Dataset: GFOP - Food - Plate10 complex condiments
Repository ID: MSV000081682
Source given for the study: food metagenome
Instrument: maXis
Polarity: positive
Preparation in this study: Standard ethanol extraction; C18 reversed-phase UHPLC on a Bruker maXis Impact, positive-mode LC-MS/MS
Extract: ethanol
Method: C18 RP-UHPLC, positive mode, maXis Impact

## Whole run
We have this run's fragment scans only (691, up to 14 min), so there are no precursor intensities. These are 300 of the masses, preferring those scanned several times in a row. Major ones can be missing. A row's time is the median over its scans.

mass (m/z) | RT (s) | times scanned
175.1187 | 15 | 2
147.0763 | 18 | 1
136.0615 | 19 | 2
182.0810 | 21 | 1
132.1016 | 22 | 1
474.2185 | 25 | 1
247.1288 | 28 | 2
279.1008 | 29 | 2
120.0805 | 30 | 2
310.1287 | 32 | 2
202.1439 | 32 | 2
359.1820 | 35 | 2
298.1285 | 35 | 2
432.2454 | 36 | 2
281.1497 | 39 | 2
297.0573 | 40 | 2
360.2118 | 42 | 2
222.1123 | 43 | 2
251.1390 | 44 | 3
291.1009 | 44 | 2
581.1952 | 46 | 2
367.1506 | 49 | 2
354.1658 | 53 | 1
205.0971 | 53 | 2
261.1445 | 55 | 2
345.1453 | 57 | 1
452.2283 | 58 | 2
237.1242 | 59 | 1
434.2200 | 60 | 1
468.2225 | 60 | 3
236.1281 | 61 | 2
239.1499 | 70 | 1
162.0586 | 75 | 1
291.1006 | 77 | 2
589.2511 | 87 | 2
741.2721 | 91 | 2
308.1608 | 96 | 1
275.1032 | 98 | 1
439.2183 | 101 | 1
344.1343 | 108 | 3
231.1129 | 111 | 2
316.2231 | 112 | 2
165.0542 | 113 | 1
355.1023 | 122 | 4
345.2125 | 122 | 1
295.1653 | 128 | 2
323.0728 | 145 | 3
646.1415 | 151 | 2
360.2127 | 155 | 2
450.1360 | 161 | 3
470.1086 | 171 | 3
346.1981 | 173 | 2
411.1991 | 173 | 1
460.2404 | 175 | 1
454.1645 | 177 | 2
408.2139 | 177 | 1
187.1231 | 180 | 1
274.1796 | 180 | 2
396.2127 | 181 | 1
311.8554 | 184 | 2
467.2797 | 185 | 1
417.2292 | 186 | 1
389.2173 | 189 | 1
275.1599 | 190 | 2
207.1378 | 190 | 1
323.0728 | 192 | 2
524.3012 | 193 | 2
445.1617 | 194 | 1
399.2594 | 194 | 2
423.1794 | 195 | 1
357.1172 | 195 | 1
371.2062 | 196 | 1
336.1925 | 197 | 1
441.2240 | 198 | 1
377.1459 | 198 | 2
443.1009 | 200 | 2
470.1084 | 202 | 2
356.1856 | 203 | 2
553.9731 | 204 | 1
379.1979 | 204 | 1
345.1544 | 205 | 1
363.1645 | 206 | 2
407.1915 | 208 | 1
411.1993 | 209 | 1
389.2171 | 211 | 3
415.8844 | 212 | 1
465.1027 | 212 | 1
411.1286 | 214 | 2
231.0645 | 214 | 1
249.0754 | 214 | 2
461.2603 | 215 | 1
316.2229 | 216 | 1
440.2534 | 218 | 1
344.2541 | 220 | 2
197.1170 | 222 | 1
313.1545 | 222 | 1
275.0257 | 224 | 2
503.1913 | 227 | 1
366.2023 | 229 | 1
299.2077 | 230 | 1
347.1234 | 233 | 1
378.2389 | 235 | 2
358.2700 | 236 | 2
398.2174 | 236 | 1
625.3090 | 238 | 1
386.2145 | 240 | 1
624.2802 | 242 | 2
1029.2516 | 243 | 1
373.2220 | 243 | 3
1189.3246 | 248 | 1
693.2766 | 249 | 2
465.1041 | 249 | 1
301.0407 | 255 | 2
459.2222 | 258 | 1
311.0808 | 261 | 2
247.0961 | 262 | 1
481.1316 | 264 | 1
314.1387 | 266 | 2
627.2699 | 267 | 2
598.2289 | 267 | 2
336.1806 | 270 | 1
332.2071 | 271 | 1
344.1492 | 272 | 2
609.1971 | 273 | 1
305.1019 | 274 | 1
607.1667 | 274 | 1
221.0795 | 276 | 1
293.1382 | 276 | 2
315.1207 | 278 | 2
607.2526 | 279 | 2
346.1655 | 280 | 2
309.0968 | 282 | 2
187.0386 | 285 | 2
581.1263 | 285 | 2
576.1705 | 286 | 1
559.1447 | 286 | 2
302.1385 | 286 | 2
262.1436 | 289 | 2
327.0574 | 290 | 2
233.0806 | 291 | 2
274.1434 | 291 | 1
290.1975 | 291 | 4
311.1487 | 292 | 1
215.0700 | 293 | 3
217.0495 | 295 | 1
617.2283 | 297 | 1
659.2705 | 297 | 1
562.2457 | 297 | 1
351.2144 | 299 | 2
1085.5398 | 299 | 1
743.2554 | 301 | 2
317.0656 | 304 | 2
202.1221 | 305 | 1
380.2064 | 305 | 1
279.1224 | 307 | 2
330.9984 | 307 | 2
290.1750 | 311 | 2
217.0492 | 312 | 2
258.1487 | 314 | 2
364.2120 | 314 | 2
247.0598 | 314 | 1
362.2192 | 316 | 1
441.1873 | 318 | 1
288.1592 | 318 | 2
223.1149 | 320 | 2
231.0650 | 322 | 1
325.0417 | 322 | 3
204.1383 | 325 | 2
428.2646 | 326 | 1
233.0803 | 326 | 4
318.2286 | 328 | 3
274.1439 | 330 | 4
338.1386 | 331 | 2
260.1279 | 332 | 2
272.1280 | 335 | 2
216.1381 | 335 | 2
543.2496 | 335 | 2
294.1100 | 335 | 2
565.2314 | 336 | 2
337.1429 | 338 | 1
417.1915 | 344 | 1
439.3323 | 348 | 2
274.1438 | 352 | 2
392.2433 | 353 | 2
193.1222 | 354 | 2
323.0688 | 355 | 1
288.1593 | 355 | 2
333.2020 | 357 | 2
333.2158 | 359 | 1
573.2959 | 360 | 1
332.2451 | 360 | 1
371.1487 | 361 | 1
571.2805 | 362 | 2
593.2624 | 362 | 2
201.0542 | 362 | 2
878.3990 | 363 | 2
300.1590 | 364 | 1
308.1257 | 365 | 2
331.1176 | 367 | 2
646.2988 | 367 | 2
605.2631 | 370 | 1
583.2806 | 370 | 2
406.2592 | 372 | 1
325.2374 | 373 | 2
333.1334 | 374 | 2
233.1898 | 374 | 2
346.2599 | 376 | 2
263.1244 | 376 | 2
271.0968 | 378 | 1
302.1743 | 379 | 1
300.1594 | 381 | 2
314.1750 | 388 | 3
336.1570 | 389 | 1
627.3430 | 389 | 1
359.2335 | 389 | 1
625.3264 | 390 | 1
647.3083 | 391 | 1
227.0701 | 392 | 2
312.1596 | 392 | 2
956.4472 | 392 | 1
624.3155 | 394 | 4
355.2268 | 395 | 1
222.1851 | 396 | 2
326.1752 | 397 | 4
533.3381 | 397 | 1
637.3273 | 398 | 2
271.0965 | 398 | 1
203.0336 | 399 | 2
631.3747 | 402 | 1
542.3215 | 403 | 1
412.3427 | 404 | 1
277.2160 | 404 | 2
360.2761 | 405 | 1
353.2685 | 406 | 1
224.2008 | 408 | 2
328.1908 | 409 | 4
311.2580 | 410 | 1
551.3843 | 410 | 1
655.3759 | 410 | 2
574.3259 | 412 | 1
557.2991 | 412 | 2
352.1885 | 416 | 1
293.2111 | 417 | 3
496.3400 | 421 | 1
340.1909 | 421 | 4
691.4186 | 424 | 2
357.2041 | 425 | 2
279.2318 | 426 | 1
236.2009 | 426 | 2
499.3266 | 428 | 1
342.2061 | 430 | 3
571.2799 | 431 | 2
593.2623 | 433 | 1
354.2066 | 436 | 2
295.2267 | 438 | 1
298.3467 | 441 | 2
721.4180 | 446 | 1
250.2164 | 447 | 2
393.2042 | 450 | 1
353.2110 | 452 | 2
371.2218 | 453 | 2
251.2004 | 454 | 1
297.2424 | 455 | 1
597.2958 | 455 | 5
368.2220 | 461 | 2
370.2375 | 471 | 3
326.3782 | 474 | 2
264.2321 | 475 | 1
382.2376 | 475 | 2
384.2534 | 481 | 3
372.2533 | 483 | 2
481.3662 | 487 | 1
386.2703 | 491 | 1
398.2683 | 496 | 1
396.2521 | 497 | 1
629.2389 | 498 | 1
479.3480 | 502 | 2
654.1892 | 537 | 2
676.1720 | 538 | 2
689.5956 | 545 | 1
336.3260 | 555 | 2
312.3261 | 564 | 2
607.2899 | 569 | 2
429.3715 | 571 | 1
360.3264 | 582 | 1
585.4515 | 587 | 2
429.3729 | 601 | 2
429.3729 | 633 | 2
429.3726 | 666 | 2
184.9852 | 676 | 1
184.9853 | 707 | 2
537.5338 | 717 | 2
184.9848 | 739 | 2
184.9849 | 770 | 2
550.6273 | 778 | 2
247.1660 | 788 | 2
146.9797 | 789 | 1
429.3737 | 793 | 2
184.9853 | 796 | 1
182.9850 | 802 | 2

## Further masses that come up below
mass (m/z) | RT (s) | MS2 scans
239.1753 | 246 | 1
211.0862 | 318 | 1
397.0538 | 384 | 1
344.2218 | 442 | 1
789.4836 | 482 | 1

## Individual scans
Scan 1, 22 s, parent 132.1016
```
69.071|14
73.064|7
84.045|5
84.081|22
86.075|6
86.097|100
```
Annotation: Tentatively Leucine, CC(C)CC(N)C(=O)O or a related isomer (C6H13NO2, [M+H]+). Class: Carboxylic acids and derivatives.
Annotated peaks: 86.097 C5H12N+ (CH2O2 lost); 84.081 C5H10N+ (CH4O2 lost); 84.045 C4H6NO+; 73.064 C4H9O+ (C2H5NO lost); 69.071 C5H9+ (CH5NO2 lost)

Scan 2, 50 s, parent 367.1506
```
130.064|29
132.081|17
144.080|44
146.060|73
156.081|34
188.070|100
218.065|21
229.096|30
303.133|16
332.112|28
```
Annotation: C17H22N2O7, [M+H]+: 1-beta-D-Glucopyranosyl-L-tryptophan or an isomer (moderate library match). NC(Cc1cn(C2OC(CO)C(O)C(O)C2O)c2ccccc12)C(=O)O.
Annotated peaks: 332.112 C17H18NO6+ (H2O + NH3 lost); 303.133 C16H19N2O4+ (CH2O2 + H2O lost); 229.096 C13H13N2O2+; 218.065 C8H12NO6+; 188.070 C11H10NO2+; 156.081 C11H10N+; 146.060 C9H8NO+; 144.080 C10H10N+; 132.081 C9H10N+; 130.064 C9H8N+

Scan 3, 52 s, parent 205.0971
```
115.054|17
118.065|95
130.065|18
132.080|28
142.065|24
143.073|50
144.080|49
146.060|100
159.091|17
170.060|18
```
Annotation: Putatively Tryptophan (C11H12N2O2, [M+H]+): c12ccccc1[nH]cc2CC(N)C(=O)O Regioisomers cannot be ruled out by MS2. Compound class: Indoles and derivatives.
Annotated peaks: 170.060 C11H8NO+ (H2O + NH3 lost); 159.091 C10H11N2+ tryptophan immonium; 146.060 C9H8NO+ (C2H5NO lost); 144.080 C10H10N+ (CH3NO2 lost); 143.073 C10H9N+•; 142.065 C10H8N+ (CH5NO2 lost); 132.080 C9H10N+ (C2H3NO2 lost); 130.065 C9H8N+ indolylmethyl (quinolinium); 118.065 C8H8N+ (C3H5NO2 lost); 115.054 C9H7+ (C2H6N2O2 lost)

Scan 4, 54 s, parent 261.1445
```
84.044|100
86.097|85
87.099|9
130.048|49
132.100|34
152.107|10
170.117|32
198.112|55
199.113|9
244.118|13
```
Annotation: Neutral formula C11H20N2O5 ([M+H]+); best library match gamma-Glutamylleucine, SMILES CC(C)CC(NC(=O)CCC(N)C(=O)O)C(=O)O. Regioisomers cannot be ruled out by MS2.
Annotated peaks: 198.112 C10H16NO3+ (CH5NO2 lost); 170.117 C9H16NO2+ (C2H5NO3 lost); 152.107 C9H14NO+; 86.097 C5H12N+; 84.044 C4H6NO+

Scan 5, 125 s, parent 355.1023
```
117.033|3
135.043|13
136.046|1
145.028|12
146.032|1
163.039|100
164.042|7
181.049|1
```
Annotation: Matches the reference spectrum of Chlorogenic Acid. Formula C16H18O9, ion [M+H]+, structure O=C(C=Cc1ccc(O)c(O)c1)OC1CC(O)(C(=O)O)CC(O)C1O. The spectrum does not separate it from Cryptochlorogenic acid (O=C(C=Cc1ccc(O)c(O)c1)OC1C(O)CC(O)(C(=O)O)CC1O).
Annotated peaks: 163.039 C9H7O3+; 145.028 C9H5O2+; 135.043 C8H7O2+; 117.033 C8H5O+

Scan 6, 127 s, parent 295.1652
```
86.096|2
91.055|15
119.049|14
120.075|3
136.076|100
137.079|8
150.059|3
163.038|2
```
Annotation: [M+H]+ of C15H22N2O4: H-Tyr-Leu-OH, CC(C)CC(NC(=O)C(N)Cc1ccc(O)cc1)C(=O)O, or an isomer much like it. Class: Carboxylic acids and derivatives.
Structure candidates for C15H22N2O4 [M+H]+, most likely first: H-Tyr-Leu-OH, CC(C)CC(NC(=O)C(N)Cc1ccc(O)cc1)C(=O)O: 0.41; H-Tyr-Ile-OH, CCC(C)C(NC(=O)C(N)Cc1ccc(O)cc1)C(=O)O: 0.09; not listed: 0.50
Annotated peaks: 136.076 C8H10NO+; 119.049 C8H7O+; 91.055 C7H7+

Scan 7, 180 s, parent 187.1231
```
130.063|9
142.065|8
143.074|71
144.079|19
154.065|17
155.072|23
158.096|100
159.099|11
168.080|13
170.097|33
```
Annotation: [M+H]+ of C12H14N2; best candidate, uncertain: Tetrahydroharman, CC1NCCc2c1[nH]c1ccccc21.
Structure candidates for C12H14N2 [M+H]+, most likely first: Tetrahydroharman, CC1NCCc2c1[nH]c1ccccc21: 0.63; 1-methyl-2,3,4,5-tetrahydro-1H-pyrido[4,3-b]indole, CC1NCCc2[nH]c3ccccc3c21: 0.06; not listed: 0.31
Annotated peaks: 170.097 C12H12N+ (NH3 lost); 158.096 C11H12N+ (CH3N lost); 155.072 C11H9N+•; 143.074 C10H9N+•; 142.065 C10H8N+ (C2H7N lost)

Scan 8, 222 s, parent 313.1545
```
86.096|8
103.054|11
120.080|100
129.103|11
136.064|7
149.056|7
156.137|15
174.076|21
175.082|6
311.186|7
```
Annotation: Tentatively Phe-Phe, NC(Cc1ccccc1)C(=O)NC(Cc1ccccc1)C(=O)O or a related isomer (C18H20N2O3, [M+H]+). Class: Carboxylic acids and derivatives.
Structure candidates for C18H20N2O3 [M+H]+, most likely first: Phe-Phe, NC(Cc1ccccc1)C(=O)NC(Cc1ccccc1)C(=O)O: 0.34; not listed: 0.66
Annotated peaks: 129.103 C6H13N2O+; 120.080 C8H10N+; 103.054 C8H7+; 86.096 C5H12N+

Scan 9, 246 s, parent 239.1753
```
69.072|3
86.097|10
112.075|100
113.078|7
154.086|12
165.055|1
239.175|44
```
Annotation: [M+H]+ of C13H22N2O2; best candidate, uncertain: 1,3-di(piperidin-1-yl)propane-1,3-dione, O=C(CC(=O)N1CCCCC1)N1CCCCC1.
Structure candidates for C13H22N2O2 [M+H]+, most likely first: 1,3-di(piperidin-1-yl)propane-1,3-dione, O=C(CC(=O)N1CCCCC1)N1CCCCC1: 0.51; not listed: 0.49
Annotated peaks: 239.175 C13H23N2O2+ (precursor); 154.086 C8H12NO2+ (C5H11N lost); 112.075 C6H10NO+; 86.097 C5H12N+

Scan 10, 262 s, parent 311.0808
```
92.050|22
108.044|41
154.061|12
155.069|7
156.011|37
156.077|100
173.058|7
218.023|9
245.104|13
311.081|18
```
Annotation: Likely Sulfadimethoxine, COc1cc(NS(=O)(=O)c2ccc(N)cc2)nc(OC)n1 (C12H14N4O4S, [M+H]+). Class: Benzene and substituted derivatives.
Structure candidates for C12H14N4O4S [M+H]+, most likely first: Sulfadimethoxine, COc1cc(NS(=O)(=O)c2ccc(N)cc2)nc(OC)n1: 0.79; sulphamoprine, COc1cc(OC)nc(NS(=O)(=O)c2ccc(N)cc2)n1: 0.09; Sulfadoxine, COc1ncnc(NS(=O)(=O)c2ccc(N)cc2)c1OC: 0.05; not listed: 0.07
Annotated peaks: 311.081 C12H15N4O4S+ (precursor); 218.023 C6H8N3O4S+ (C6H7N lost); 156.077 C6H10N3O2+; 156.011 C6H6NO2S+; 154.061 C6H8N3O2+; 108.044 C6H6NO+; 92.050 C6H6N+

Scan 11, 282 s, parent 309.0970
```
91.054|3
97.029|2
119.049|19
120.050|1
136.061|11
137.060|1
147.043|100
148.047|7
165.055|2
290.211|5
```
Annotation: Tentatively O=C(C=Cc1ccc(O)cc1)OC1C(O)OC(CO)C(O)C1O or a related isomer (C15H18O8, [M+H-H2O]+). Class: Cinnamic acids and derivatives.
Annotated peaks: 147.043 C9H7O2+; 119.049 C8H7O+

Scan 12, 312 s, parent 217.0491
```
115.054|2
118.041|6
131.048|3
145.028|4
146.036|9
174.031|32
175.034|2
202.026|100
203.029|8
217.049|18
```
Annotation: C12H8O4, seen as [M+H]+. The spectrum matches Bergapten, COc1c2ccoc2cc2oc(=O)ccc12 (MSI level 2). The spectrum does not separate it from Isobergaptene (COc1cc2occc2c2oc(=O)ccc12). Belongs to Phenylpropanoids and polyketides > Coumarins and derivatives.
Annotated peaks: 217.049 C12H9O4+ (precursor); 202.026 C11H6O4+•; 174.031 C10H6O3+•; 131.048 C9H7O+ (C3H2O3 lost); 115.054 C9H7+

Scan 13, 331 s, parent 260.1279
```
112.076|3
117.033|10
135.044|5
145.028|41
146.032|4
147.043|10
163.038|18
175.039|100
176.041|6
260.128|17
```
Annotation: [M+H]+ of Ilepcimide (C15H17NO3); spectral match. O=C(C=Cc1ccc2c(c1)OCO2)N1CCCCC1 Regioisomers cannot be ruled out by MS2. Compound class: Phenylpropanoids and polyketides > Cinnamic acids and derivatives.
Annotated peaks: 260.128 C15H18NO3+ (precursor); 175.039 C10H7O3+ (C5H11N lost); 163.038 C9H7O3+ caffeoyl acylium; 147.043 C9H7O2+ coumaroyl acylium; 145.028 C9H5O2+; 135.044 C8H7O2+; 117.033 C8H5O+; 112.076 C6H10NO+

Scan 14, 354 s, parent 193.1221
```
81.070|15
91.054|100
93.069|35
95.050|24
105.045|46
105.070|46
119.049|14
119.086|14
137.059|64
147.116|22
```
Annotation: [M+H]+ of C12H16O2; best candidate, uncertain: Senkyunolide A, CCCCC1OC(=O)C2=C1CCC=C2.
Structure candidates for C12H16O2 [M+H]+, most likely first: Senkyunolide A, CCCCC1OC(=O)C2=C1CCC=C2: 0.57; 3-butan-2-yl-4,5-dihydro-3H-2-benzofuran-1-one, CCC(C)C1OC(=O)C2=C1CCC=C2: 0.05; not listed: 0.38
Annotated peaks: 147.116 C11H15+ (CH2O2 lost); 137.059 C8H9O2+ (C4H8 lost); 119.049 C8H7O+ (C4H10O lost); 105.070 C8H9+ (C4H8O2 lost); 93.069 C7H9+; 91.054 C7H7+; 81.070 C6H9+

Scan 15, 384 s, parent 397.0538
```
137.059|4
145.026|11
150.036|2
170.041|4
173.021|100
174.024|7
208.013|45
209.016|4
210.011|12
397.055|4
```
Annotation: [M+H]+ of Fluopyram (C16H11ClF6N2O); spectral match. C(F)(F)(F)c1cnc(CCNC(=O)c2ccccc2C(F)(F)F)c(Cl)c1 No standard was run, so an isomer is possible. Compound class: Benzenoids / Benzene and substituted derivatives.
Annotated peaks: 397.055 C16H12ClF6N2O+ (precursor); 208.013 C8H6ClF3N+; 173.021 C8H4F3O+; 145.026 C7H4F3+

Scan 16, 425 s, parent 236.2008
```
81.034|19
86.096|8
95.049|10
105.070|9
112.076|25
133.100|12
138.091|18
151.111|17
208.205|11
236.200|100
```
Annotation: Probably FA 10:2 amide of piperidine, C15H25NO, as [M+H]+.
Annotated peaks: 236.200 C15H26NO+ (precursor); 208.205 C14H26N+ (CO lost); 151.111 C10H15O+ (C5H11N lost); 138.091 C8H12NO+ (C7H14 lost); 133.100 C10H13+; 112.076 C6H10NO+; 105.070 C8H9+; 95.049 C6H7O+; 86.096 C5H12N+; 81.034 C5H5O+

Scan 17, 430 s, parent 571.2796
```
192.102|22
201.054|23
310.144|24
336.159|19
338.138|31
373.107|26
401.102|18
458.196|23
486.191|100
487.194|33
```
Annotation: Tentatively O=C(C1C=CC(c2ccc3c(c2)OCO3)C(C=Cc2ccc3c(c2)OCO3)C1C(=O)N1CCCCC1)N1CCCCC1 or a related isomer (C34H38N2O6, [M+H]+).
Structure candidates for C34H38N2O6 [M+H]+, most likely first: O=C(C1C=CC(c2ccc3c(c2)OCO3)C(C=Cc2ccc3c(c2)OCO3)C1C(=O)N1CCCCC1)N1CCCCC1: 0.29; O=C(C1C=CC(c2ccc3c(c2)OCO3)C(C(=O)N2CCCCC2)C1C=Cc1ccc2c(c1)OCO2)N1CCCCC1: 0.13; Pipercyclobutanamide A(rel), O=C(C=CC1C(C=Cc2ccc3c(c2)OCO3)C(C(=O)N2CCCCC2)C1c1ccc2c(c1)OCO2)N1CCCCC1: 0.05; O=C(C=CC1C(c2ccc3c(c2)OCO3)C=CC(C(=O)N2CCCCC2)C1c1ccc2c(c1)OCO2)N1CCCCC1: 0.05; O=C(C1C(C=Cc2ccc3c(c2)OCO3)C(C=Cc2ccc3c(c2)OCO3)C1C(=O)N1CCCCC1)N1CCCCC1: 0.03; not listed: 0.45
Annotated peaks: 486.191 C29H28NO6+ (C5H11N lost); 458.196 C28H28NO5+; 401.102 C24H17O6+; 373.107 C23H17O5+; 338.138 C20H20NO4+; 336.159 C21H22NO3+; 310.144 C19H20NO3+; 201.054 C12H9O3+; 192.102 C11H14NO2+

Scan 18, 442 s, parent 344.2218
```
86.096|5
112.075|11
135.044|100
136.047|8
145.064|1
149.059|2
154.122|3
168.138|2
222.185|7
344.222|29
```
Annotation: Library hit: Piperolein B; C21H29NO3; [M+H]+; O=C(CCCCCCC=Cc1ccc2c(c1)OCO2)N1CCCCC1.
Annotated peaks: 344.222 C21H30NO3+ (precursor); 222.185 C14H24NO+; 154.122 C9H16NO+; 145.064 C10H9O+; 135.044 C8H7O2+; 112.075 C6H10NO+; 86.096 C5H12N+

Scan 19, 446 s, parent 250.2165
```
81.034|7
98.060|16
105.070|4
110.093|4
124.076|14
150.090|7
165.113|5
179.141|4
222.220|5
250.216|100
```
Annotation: Tentatively the lipid FA 12:2 amide of pyrrolidine (C16H27NO, [M+H]+).
Annotated peaks: 250.216 C16H28NO+ (precursor); 150.090 C9H12NO+; 124.076 C7H10NO+; 105.070 C8H9+; 98.060 C5H8NO+; 81.034 C5H5O+

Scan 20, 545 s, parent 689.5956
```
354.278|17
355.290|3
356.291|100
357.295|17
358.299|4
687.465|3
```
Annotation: Tentatively the lipid FA 18:3 amide of isobutylamine (C22H39NO, [2M+Na]+). This ion alone may not settle the call.
Annotated peaks: 356.291 C22H39NNaO+; 354.278 C24H36NO+

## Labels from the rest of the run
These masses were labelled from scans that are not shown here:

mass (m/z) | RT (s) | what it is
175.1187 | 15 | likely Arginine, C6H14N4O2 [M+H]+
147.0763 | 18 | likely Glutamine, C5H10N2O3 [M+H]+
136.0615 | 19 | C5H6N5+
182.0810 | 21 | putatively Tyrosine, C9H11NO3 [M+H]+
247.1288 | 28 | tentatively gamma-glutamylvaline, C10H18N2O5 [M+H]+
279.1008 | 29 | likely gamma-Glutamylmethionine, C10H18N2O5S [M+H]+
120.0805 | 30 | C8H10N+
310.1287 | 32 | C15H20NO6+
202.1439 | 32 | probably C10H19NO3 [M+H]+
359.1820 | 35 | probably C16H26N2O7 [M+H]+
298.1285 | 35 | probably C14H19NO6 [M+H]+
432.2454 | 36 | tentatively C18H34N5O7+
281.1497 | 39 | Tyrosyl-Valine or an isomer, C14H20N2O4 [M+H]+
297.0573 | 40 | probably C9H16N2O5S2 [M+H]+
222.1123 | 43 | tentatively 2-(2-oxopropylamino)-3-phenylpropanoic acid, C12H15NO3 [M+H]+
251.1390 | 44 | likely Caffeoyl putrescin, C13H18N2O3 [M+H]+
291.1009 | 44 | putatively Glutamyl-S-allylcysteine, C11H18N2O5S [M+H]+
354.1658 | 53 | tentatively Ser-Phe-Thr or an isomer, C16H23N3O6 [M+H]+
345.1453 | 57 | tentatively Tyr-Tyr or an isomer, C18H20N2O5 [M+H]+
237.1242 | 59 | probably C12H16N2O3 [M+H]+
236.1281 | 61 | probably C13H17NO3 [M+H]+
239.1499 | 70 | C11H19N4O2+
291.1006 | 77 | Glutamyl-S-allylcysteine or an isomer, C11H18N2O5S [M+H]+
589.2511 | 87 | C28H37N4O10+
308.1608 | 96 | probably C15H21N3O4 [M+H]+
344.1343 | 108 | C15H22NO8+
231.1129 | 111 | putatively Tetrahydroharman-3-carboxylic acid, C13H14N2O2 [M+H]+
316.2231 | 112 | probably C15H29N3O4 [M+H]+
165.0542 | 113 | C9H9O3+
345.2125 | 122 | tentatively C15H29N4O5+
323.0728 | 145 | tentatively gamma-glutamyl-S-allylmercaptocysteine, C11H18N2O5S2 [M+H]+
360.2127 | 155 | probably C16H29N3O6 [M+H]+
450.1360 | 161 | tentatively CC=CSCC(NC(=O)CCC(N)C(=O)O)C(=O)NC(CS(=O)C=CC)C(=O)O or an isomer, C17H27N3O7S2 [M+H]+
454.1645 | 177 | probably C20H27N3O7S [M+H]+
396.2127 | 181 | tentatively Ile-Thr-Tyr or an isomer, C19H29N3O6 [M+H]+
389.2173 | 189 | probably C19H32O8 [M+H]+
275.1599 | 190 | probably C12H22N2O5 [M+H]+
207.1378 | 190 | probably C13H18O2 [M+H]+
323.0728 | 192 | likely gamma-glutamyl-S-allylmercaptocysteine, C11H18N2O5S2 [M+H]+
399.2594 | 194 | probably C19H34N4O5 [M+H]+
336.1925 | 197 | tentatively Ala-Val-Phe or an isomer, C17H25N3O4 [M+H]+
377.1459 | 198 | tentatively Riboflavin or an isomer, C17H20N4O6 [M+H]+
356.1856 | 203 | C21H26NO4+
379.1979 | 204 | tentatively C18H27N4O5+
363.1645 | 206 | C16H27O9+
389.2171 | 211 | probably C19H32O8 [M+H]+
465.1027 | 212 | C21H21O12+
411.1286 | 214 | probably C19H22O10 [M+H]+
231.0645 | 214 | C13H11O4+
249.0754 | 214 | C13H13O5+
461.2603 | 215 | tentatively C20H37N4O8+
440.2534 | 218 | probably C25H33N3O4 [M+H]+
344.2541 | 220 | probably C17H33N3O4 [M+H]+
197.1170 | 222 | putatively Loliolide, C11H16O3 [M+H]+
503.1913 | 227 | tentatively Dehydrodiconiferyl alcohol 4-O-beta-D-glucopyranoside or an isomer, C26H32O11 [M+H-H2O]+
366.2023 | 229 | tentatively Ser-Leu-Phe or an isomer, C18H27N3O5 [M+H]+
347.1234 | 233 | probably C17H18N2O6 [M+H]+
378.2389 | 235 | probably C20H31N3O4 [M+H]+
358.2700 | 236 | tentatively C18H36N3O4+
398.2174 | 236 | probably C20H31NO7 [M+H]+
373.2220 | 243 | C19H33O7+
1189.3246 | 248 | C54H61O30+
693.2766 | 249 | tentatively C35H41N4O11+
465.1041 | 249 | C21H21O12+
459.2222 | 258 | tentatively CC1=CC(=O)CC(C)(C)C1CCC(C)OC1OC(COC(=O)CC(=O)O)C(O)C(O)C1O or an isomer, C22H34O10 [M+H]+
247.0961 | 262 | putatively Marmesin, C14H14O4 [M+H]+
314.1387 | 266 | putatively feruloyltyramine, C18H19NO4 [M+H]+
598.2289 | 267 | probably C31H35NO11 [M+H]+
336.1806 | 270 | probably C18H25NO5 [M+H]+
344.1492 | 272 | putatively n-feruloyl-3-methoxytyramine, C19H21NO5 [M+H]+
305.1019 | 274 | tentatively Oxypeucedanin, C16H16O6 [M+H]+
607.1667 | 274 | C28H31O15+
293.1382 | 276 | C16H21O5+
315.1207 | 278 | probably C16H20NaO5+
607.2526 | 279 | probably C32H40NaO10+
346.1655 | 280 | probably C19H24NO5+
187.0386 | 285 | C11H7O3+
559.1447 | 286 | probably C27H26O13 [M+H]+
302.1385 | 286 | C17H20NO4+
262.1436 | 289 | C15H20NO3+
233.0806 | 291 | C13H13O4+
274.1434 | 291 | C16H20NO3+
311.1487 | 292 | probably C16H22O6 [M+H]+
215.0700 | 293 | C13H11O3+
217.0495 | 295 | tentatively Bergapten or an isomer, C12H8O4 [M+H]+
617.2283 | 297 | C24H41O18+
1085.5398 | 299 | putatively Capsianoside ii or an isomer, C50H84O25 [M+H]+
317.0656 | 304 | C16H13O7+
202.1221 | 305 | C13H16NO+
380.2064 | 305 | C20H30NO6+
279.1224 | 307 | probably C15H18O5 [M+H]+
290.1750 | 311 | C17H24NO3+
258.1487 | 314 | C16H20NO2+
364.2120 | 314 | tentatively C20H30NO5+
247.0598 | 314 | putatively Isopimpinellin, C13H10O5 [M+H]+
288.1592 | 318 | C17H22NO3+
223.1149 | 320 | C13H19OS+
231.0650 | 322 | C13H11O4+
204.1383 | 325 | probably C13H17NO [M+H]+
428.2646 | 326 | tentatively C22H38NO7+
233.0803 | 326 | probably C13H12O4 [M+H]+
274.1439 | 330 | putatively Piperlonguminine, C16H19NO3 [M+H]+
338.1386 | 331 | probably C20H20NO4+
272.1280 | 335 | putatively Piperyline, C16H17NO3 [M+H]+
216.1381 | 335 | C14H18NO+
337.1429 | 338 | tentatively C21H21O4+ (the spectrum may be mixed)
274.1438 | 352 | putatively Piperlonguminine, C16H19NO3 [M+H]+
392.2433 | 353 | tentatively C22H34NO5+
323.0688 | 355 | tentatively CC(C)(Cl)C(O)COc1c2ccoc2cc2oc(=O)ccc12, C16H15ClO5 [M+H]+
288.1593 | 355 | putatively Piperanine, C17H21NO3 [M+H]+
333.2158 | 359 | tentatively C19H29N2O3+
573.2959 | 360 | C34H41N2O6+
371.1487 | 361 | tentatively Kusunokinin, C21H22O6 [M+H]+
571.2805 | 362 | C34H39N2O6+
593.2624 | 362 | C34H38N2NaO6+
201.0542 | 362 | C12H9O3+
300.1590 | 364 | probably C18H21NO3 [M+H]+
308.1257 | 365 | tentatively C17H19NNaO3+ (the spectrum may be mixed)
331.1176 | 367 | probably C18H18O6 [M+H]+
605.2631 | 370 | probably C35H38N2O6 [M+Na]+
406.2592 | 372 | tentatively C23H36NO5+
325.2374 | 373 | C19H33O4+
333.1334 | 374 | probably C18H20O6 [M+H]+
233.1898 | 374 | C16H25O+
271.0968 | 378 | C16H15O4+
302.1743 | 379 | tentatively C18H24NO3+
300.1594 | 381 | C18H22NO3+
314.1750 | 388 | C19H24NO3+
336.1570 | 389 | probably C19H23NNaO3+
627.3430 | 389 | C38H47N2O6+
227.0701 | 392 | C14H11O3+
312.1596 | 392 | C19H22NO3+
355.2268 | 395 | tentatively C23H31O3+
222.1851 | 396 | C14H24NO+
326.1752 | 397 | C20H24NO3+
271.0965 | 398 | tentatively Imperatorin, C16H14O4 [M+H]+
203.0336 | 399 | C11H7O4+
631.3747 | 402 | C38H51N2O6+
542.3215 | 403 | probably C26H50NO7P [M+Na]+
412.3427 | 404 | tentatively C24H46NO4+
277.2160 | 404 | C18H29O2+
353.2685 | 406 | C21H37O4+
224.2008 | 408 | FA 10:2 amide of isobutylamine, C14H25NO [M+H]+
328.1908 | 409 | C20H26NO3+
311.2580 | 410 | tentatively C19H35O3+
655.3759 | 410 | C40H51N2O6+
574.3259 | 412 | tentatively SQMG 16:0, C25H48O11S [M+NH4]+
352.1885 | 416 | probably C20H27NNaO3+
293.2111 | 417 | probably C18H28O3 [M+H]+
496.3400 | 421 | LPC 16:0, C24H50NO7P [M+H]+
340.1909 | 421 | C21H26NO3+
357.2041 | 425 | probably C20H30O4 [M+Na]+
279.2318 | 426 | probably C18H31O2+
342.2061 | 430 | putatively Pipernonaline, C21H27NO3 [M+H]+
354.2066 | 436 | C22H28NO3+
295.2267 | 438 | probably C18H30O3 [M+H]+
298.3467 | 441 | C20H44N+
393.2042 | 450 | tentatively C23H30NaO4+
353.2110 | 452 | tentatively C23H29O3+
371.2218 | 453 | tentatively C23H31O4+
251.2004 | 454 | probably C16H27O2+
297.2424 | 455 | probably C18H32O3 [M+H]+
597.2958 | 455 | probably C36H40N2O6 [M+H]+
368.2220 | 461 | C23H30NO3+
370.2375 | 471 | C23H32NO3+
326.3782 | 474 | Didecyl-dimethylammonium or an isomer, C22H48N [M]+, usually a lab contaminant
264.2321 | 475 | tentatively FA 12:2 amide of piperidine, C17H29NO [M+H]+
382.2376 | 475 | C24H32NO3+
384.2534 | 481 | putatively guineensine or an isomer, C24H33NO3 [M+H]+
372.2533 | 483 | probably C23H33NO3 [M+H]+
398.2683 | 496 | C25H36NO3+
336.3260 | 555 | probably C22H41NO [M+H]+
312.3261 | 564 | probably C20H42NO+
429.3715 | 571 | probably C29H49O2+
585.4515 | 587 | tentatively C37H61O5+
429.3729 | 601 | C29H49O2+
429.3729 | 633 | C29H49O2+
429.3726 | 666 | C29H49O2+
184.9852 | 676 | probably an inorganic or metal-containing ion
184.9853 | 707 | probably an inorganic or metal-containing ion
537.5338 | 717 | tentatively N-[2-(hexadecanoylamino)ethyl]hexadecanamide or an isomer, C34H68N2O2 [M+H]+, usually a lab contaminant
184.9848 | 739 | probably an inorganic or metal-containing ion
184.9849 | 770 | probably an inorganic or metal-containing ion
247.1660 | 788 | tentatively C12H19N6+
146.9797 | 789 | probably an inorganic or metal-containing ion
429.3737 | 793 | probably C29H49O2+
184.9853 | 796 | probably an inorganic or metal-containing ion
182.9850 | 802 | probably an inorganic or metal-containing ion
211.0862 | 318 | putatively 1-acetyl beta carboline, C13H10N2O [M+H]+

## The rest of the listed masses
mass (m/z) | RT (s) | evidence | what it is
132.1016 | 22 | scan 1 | tentatively Leucine or an isomer, C6H13NO2 [M+H]+
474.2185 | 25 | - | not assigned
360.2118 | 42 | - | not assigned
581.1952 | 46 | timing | probably [2M+H]+ of the molecule that gives 291.1009 (putatively Glutamyl-S-allylcysteine)
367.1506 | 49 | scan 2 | tentatively 1-beta-D-Glucopyranosyl-L-tryptophan or an isomer, C17H22N2O7 [M+H]+
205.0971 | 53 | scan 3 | putatively Tryptophan, C11H12N2O2 [M+H]+
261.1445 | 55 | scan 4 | putatively gamma-Glutamylleucine or an isomer, C11H20N2O5 [M+H]+
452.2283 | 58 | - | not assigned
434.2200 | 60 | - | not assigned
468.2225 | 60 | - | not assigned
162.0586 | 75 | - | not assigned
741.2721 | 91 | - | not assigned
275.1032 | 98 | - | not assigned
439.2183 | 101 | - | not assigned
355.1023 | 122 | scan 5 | putatively Chlorogenic Acid or an isomer, C16H18O9 [M+H]+
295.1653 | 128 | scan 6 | H-Tyr-Leu-OH or an isomer, C15H22N2O4 [M+H]+
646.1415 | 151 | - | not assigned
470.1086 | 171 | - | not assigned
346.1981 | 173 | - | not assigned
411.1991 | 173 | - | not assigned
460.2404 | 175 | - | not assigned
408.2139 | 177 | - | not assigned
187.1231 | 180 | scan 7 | tentatively Tetrahydroharman, C12H14N2 [M+H]+
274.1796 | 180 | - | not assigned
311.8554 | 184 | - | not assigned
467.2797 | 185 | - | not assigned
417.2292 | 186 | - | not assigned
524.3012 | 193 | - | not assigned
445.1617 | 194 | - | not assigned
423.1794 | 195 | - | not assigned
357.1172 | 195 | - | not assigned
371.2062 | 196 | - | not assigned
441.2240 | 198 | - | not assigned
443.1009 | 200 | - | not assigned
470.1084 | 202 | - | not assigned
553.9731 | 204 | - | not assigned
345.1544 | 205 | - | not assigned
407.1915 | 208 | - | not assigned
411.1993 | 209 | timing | probably [M+Na]+ of the molecule that gives 389.2171 (C19H32O8)
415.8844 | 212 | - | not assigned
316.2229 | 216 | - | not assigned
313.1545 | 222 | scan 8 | tentatively Phe-Phe or an isomer, C18H20N2O3 [M+H]+
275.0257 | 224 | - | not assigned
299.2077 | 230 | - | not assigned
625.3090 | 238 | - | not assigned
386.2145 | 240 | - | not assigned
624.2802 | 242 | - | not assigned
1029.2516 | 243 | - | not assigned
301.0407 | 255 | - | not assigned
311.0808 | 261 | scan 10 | likely Sulfadimethoxine, C12H14N4O4S [M+H]+, often an added standard
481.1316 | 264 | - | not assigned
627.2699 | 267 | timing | probably [2M+H]+ of the molecule that gives 314.1387 (putatively feruloyltyramine)
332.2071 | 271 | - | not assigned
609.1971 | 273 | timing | probably [2M+H]+ of the molecule that gives 305.1019 (tentatively Oxypeucedanin)
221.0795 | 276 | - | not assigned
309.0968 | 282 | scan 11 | tentatively O=C(C=Cc1ccc(O)cc1)OC1C(O)OC(CO)C(O)C1O or an isomer, C15H18O8 [M+H-H2O]+
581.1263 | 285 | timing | probably [M+Na]+ of the molecule that gives 559.1447 (C27H26O13)
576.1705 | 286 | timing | probably [M+NH4]+ of the molecule that gives 559.1447 (C27H26O13)
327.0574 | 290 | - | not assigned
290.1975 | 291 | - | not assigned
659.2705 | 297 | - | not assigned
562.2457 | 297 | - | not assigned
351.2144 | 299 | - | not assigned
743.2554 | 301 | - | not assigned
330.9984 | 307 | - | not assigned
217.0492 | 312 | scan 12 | putatively Bergapten or an isomer, C12H8O4 [M+H]+
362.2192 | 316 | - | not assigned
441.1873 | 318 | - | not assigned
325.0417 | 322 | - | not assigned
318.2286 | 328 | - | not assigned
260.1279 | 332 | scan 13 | putatively Ilepcimide, C15H17NO3 [M+H]+
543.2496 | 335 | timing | probably [2M+H]+ of the molecule that gives 272.1280 (putatively Piperyline)
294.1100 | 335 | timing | probably [M+Na]+ of the molecule that gives 272.1280 (putatively Piperyline)
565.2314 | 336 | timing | probably [2M+Na]+ of the molecule that gives 272.1280 (putatively Piperyline)
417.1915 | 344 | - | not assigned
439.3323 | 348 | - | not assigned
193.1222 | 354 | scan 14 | tentatively Senkyunolide A, C12H16O2 [M+H]+
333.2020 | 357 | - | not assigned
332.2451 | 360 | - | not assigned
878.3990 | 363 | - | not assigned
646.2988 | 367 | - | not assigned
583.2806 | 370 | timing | probably [M+H]+ of the molecule that gives 605.2631 (C35H38N2O6)
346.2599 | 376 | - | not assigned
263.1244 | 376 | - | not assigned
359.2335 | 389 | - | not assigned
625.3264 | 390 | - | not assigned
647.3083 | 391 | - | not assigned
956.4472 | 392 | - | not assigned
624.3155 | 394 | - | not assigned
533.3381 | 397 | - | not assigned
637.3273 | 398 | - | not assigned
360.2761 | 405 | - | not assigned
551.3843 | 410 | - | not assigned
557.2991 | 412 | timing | probably [M+H]+ of the molecule that gives 574.3259 (tentatively SQMG 16:0)
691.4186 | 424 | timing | probably [2M+Na]+ of the molecule that gives 357.2041 (C20H30O4)
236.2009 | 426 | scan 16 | likely FA 10:2 amide of piperidine, C15H25NO [M+H]+
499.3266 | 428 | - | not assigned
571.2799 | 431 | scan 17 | tentatively O=C(C1C=CC(c2ccc3c(c2)OCO3)C(C=Cc2ccc3c(c2)OCO3)C1C(=O)N1CCCCC1)N1CCCCC1 or an isomer, C34H38N2O6 [M+H]+
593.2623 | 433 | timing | probably [M+Na]+ of the molecule that gives 571.2799 (C34H38N2O6)
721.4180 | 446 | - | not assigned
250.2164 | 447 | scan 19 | tentatively FA 12:2 amide of pyrrolidine, C16H27NO [M+H]+
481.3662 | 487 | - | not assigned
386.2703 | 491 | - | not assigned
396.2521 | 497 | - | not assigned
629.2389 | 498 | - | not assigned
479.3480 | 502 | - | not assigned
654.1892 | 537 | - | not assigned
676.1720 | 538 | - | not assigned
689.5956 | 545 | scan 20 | tentatively FA 18:3 amide of isobutylamine, C22H39NO [2M+Na]+
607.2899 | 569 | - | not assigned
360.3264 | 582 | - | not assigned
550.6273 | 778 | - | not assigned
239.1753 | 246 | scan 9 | tentatively 1,3-di(piperidin-1-yl)propane-1,3-dione, C13H22N2O2 [M+H]+
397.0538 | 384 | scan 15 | putatively Fluopyram, C16H11ClF6N2O [M+H]+
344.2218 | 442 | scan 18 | putatively Piperolein B, C21H29NO3 [M+H]+
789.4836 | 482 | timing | probably [2M+Na]+ of the molecule that gives 384.2534 (putatively guineensine or an isomer)

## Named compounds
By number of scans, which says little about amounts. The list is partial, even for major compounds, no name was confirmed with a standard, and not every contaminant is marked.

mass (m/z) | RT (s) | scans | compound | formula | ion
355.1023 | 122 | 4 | putatively Chlorogenic Acid or an isomer | C16H18O9 | [M+H]+
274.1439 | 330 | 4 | putatively Piperlonguminine | C16H19NO3 | [M+H]+
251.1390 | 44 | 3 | likely Caffeoyl putrescin | C13H18N2O3 | [M+H]+
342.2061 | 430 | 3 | putatively Pipernonaline | C21H27NO3 | [M+H]+
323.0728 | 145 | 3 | tentatively gamma-glutamyl-S-allylmercaptocysteine | C11H18N2O5S2 | [M+H]+
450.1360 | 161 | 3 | tentatively CC=CSCC(NC(=O)CCC(N)C(=O)O)C(=O)NC(CS(=O)C=CC)C(=O)O or an isomer | C17H27N3O7S2 | [M+H]+
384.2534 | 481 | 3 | putatively guineensine or an isomer | C24H33NO3 | [M+H]+
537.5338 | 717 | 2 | tentatively N-[2-(hexadecanoylamino)ethyl]hexadecanamide or an isomer, usually a lab contaminant | C34H68N2O2 | [M+H]+
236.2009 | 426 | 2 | likely FA 10:2 amide of piperidine | C15H25NO | [M+H]+
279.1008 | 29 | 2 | likely gamma-Glutamylmethionine | C10H18N2O5S | [M+H]+
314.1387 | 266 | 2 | putatively feruloyltyramine | C18H19NO4 | [M+H]+
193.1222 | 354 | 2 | tentatively Senkyunolide A | C12H16O2 | [M+H]+
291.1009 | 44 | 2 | putatively Glutamyl-S-allylcysteine | C11H18N2O5S | [M+H]+
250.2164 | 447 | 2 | tentatively FA 12:2 amide of pyrrolidine | C16H27NO | [M+H]+
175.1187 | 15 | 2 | likely Arginine | C6H14N4O2 | [M+H]+
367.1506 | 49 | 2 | tentatively 1-beta-D-Glucopyranosyl-L-tryptophan or an isomer | C17H22N2O7 | [M+H]+
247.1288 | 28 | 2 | tentatively gamma-glutamylvaline | C10H18N2O5 | [M+H]+
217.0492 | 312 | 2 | putatively Bergapten or an isomer | C12H8O4 | [M+H]+
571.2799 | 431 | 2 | tentatively O=C(C1C=CC(c2ccc3c(c2)OCO3)C(C=Cc2ccc3c(c2)OCO3)C1C(=O)N1CCCCC1)N1CCCCC1 or an isomer | C34H38N2O6 | [M+H]+
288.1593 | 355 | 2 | putatively Piperanine | C17H21NO3 | [M+H]+
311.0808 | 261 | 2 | likely Sulfadimethoxine, often an added standard | C12H14N4O4S | [M+H]+
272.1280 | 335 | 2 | putatively Piperyline | C16H17NO3 | [M+H]+
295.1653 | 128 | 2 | H-Tyr-Leu-OH or an isomer | C15H22N2O4 | [M+H]+
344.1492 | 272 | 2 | putatively n-feruloyl-3-methoxytyramine | C19H21NO5 | [M+H]+
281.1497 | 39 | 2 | Tyrosyl-Valine or an isomer | C14H20N2O4 | [M+H]+
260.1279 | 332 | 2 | putatively Ilepcimide | C15H17NO3 | [M+H]+
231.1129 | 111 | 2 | putatively Tetrahydroharman-3-carboxylic acid | C13H14N2O2 | [M+H]+
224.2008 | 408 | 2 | FA 10:2 amide of isobutylamine | C14H25NO | [M+H]+
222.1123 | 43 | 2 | tentatively 2-(2-oxopropylamino)-3-phenylpropanoic acid | C12H15NO3 | [M+H]+
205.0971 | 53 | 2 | putatively Tryptophan | C11H12N2O2 | [M+H]+
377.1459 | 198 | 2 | tentatively Riboflavin or an isomer | C17H20N4O6 | [M+H]+
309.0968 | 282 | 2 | tentatively O=C(C=Cc1ccc(O)cc1)OC1C(O)OC(CO)C(O)C1O or an isomer | C15H18O8 | [M+H-H2O]+
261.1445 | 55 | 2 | putatively gamma-Glutamylleucine or an isomer | C11H20N2O5 | [M+H]+
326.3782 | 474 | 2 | Didecyl-dimethylammonium or an isomer, usually a lab contaminant | C22H48N | [M]+
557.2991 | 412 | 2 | tentatively SQMG 16:0 | C25H48O11S | probably [M+H]+
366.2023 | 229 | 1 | tentatively Ser-Leu-Phe or an isomer | C18H27N3O5 | [M+H]+
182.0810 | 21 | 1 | putatively Tyrosine | C9H11NO3 | [M+H]+
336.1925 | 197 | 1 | tentatively Ala-Val-Phe or an isomer | C17H25N3O4 | [M+H]+
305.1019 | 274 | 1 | tentatively Oxypeucedanin | C16H16O6 | [M+H]+
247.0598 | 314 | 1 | putatively Isopimpinellin | C13H10O5 | [M+H]+
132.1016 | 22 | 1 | tentatively Leucine or an isomer | C6H13NO2 | [M+H]+
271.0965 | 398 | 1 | tentatively Imperatorin | C16H14O4 | [M+H]+
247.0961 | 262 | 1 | putatively Marmesin | C14H14O4 | [M+H]+
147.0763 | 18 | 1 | likely Glutamine | C5H10N2O3 | [M+H]+
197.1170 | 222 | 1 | putatively Loliolide | C11H16O3 | [M+H]+
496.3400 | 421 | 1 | LPC 16:0 | C24H50NO7P | [M+H]+
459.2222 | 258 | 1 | tentatively CC1=CC(=O)CC(C)(C)C1CCC(C)OC1OC(COC(=O)CC(=O)O)C(O)C(O)C1O or an isomer | C22H34O10 | [M+H]+
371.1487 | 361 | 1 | tentatively Kusunokinin | C21H22O6 | [M+H]+
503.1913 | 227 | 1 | tentatively Dehydrodiconiferyl alcohol 4-O-beta-D-glucopyranoside or an isomer | C26H32O11 | [M+H-H2O]+
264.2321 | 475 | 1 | tentatively FA 12:2 amide of piperidine | C17H29NO | [M+H]+
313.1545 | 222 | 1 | tentatively Phe-Phe or an isomer | C18H20N2O3 | [M+H]+
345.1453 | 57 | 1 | tentatively Tyr-Tyr or an isomer | C18H20N2O5 | [M+H]+
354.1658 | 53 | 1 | tentatively Ser-Phe-Thr or an isomer | C16H23N3O6 | [M+H]+
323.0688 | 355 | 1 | tentatively CC(C)(Cl)C(O)COc1c2ccoc2cc2oc(=O)ccc12 | C16H15ClO5 | [M+H]+
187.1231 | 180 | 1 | tentatively Tetrahydroharman | C12H14N2 | [M+H]+
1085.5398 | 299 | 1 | putatively Capsianoside ii or an isomer | C50H84O25 | [M+H]+
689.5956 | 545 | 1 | tentatively FA 18:3 amide of isobutylamine | C22H39NO | [2M+Na]+
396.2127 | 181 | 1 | tentatively Ile-Thr-Tyr or an isomer | C19H29N3O6 | [M+H]+
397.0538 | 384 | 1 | putatively Fluopyram | C16H11ClF6N2O | [M+H]+
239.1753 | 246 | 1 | tentatively 1,3-di(piperidin-1-yl)propane-1,3-dione | C13H22N2O2 | [M+H]+
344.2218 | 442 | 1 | putatively Piperolein B | C21H29NO3 | [M+H]+
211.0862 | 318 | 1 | putatively 1-acetyl beta carboline | C13H10N2O | [M+H]+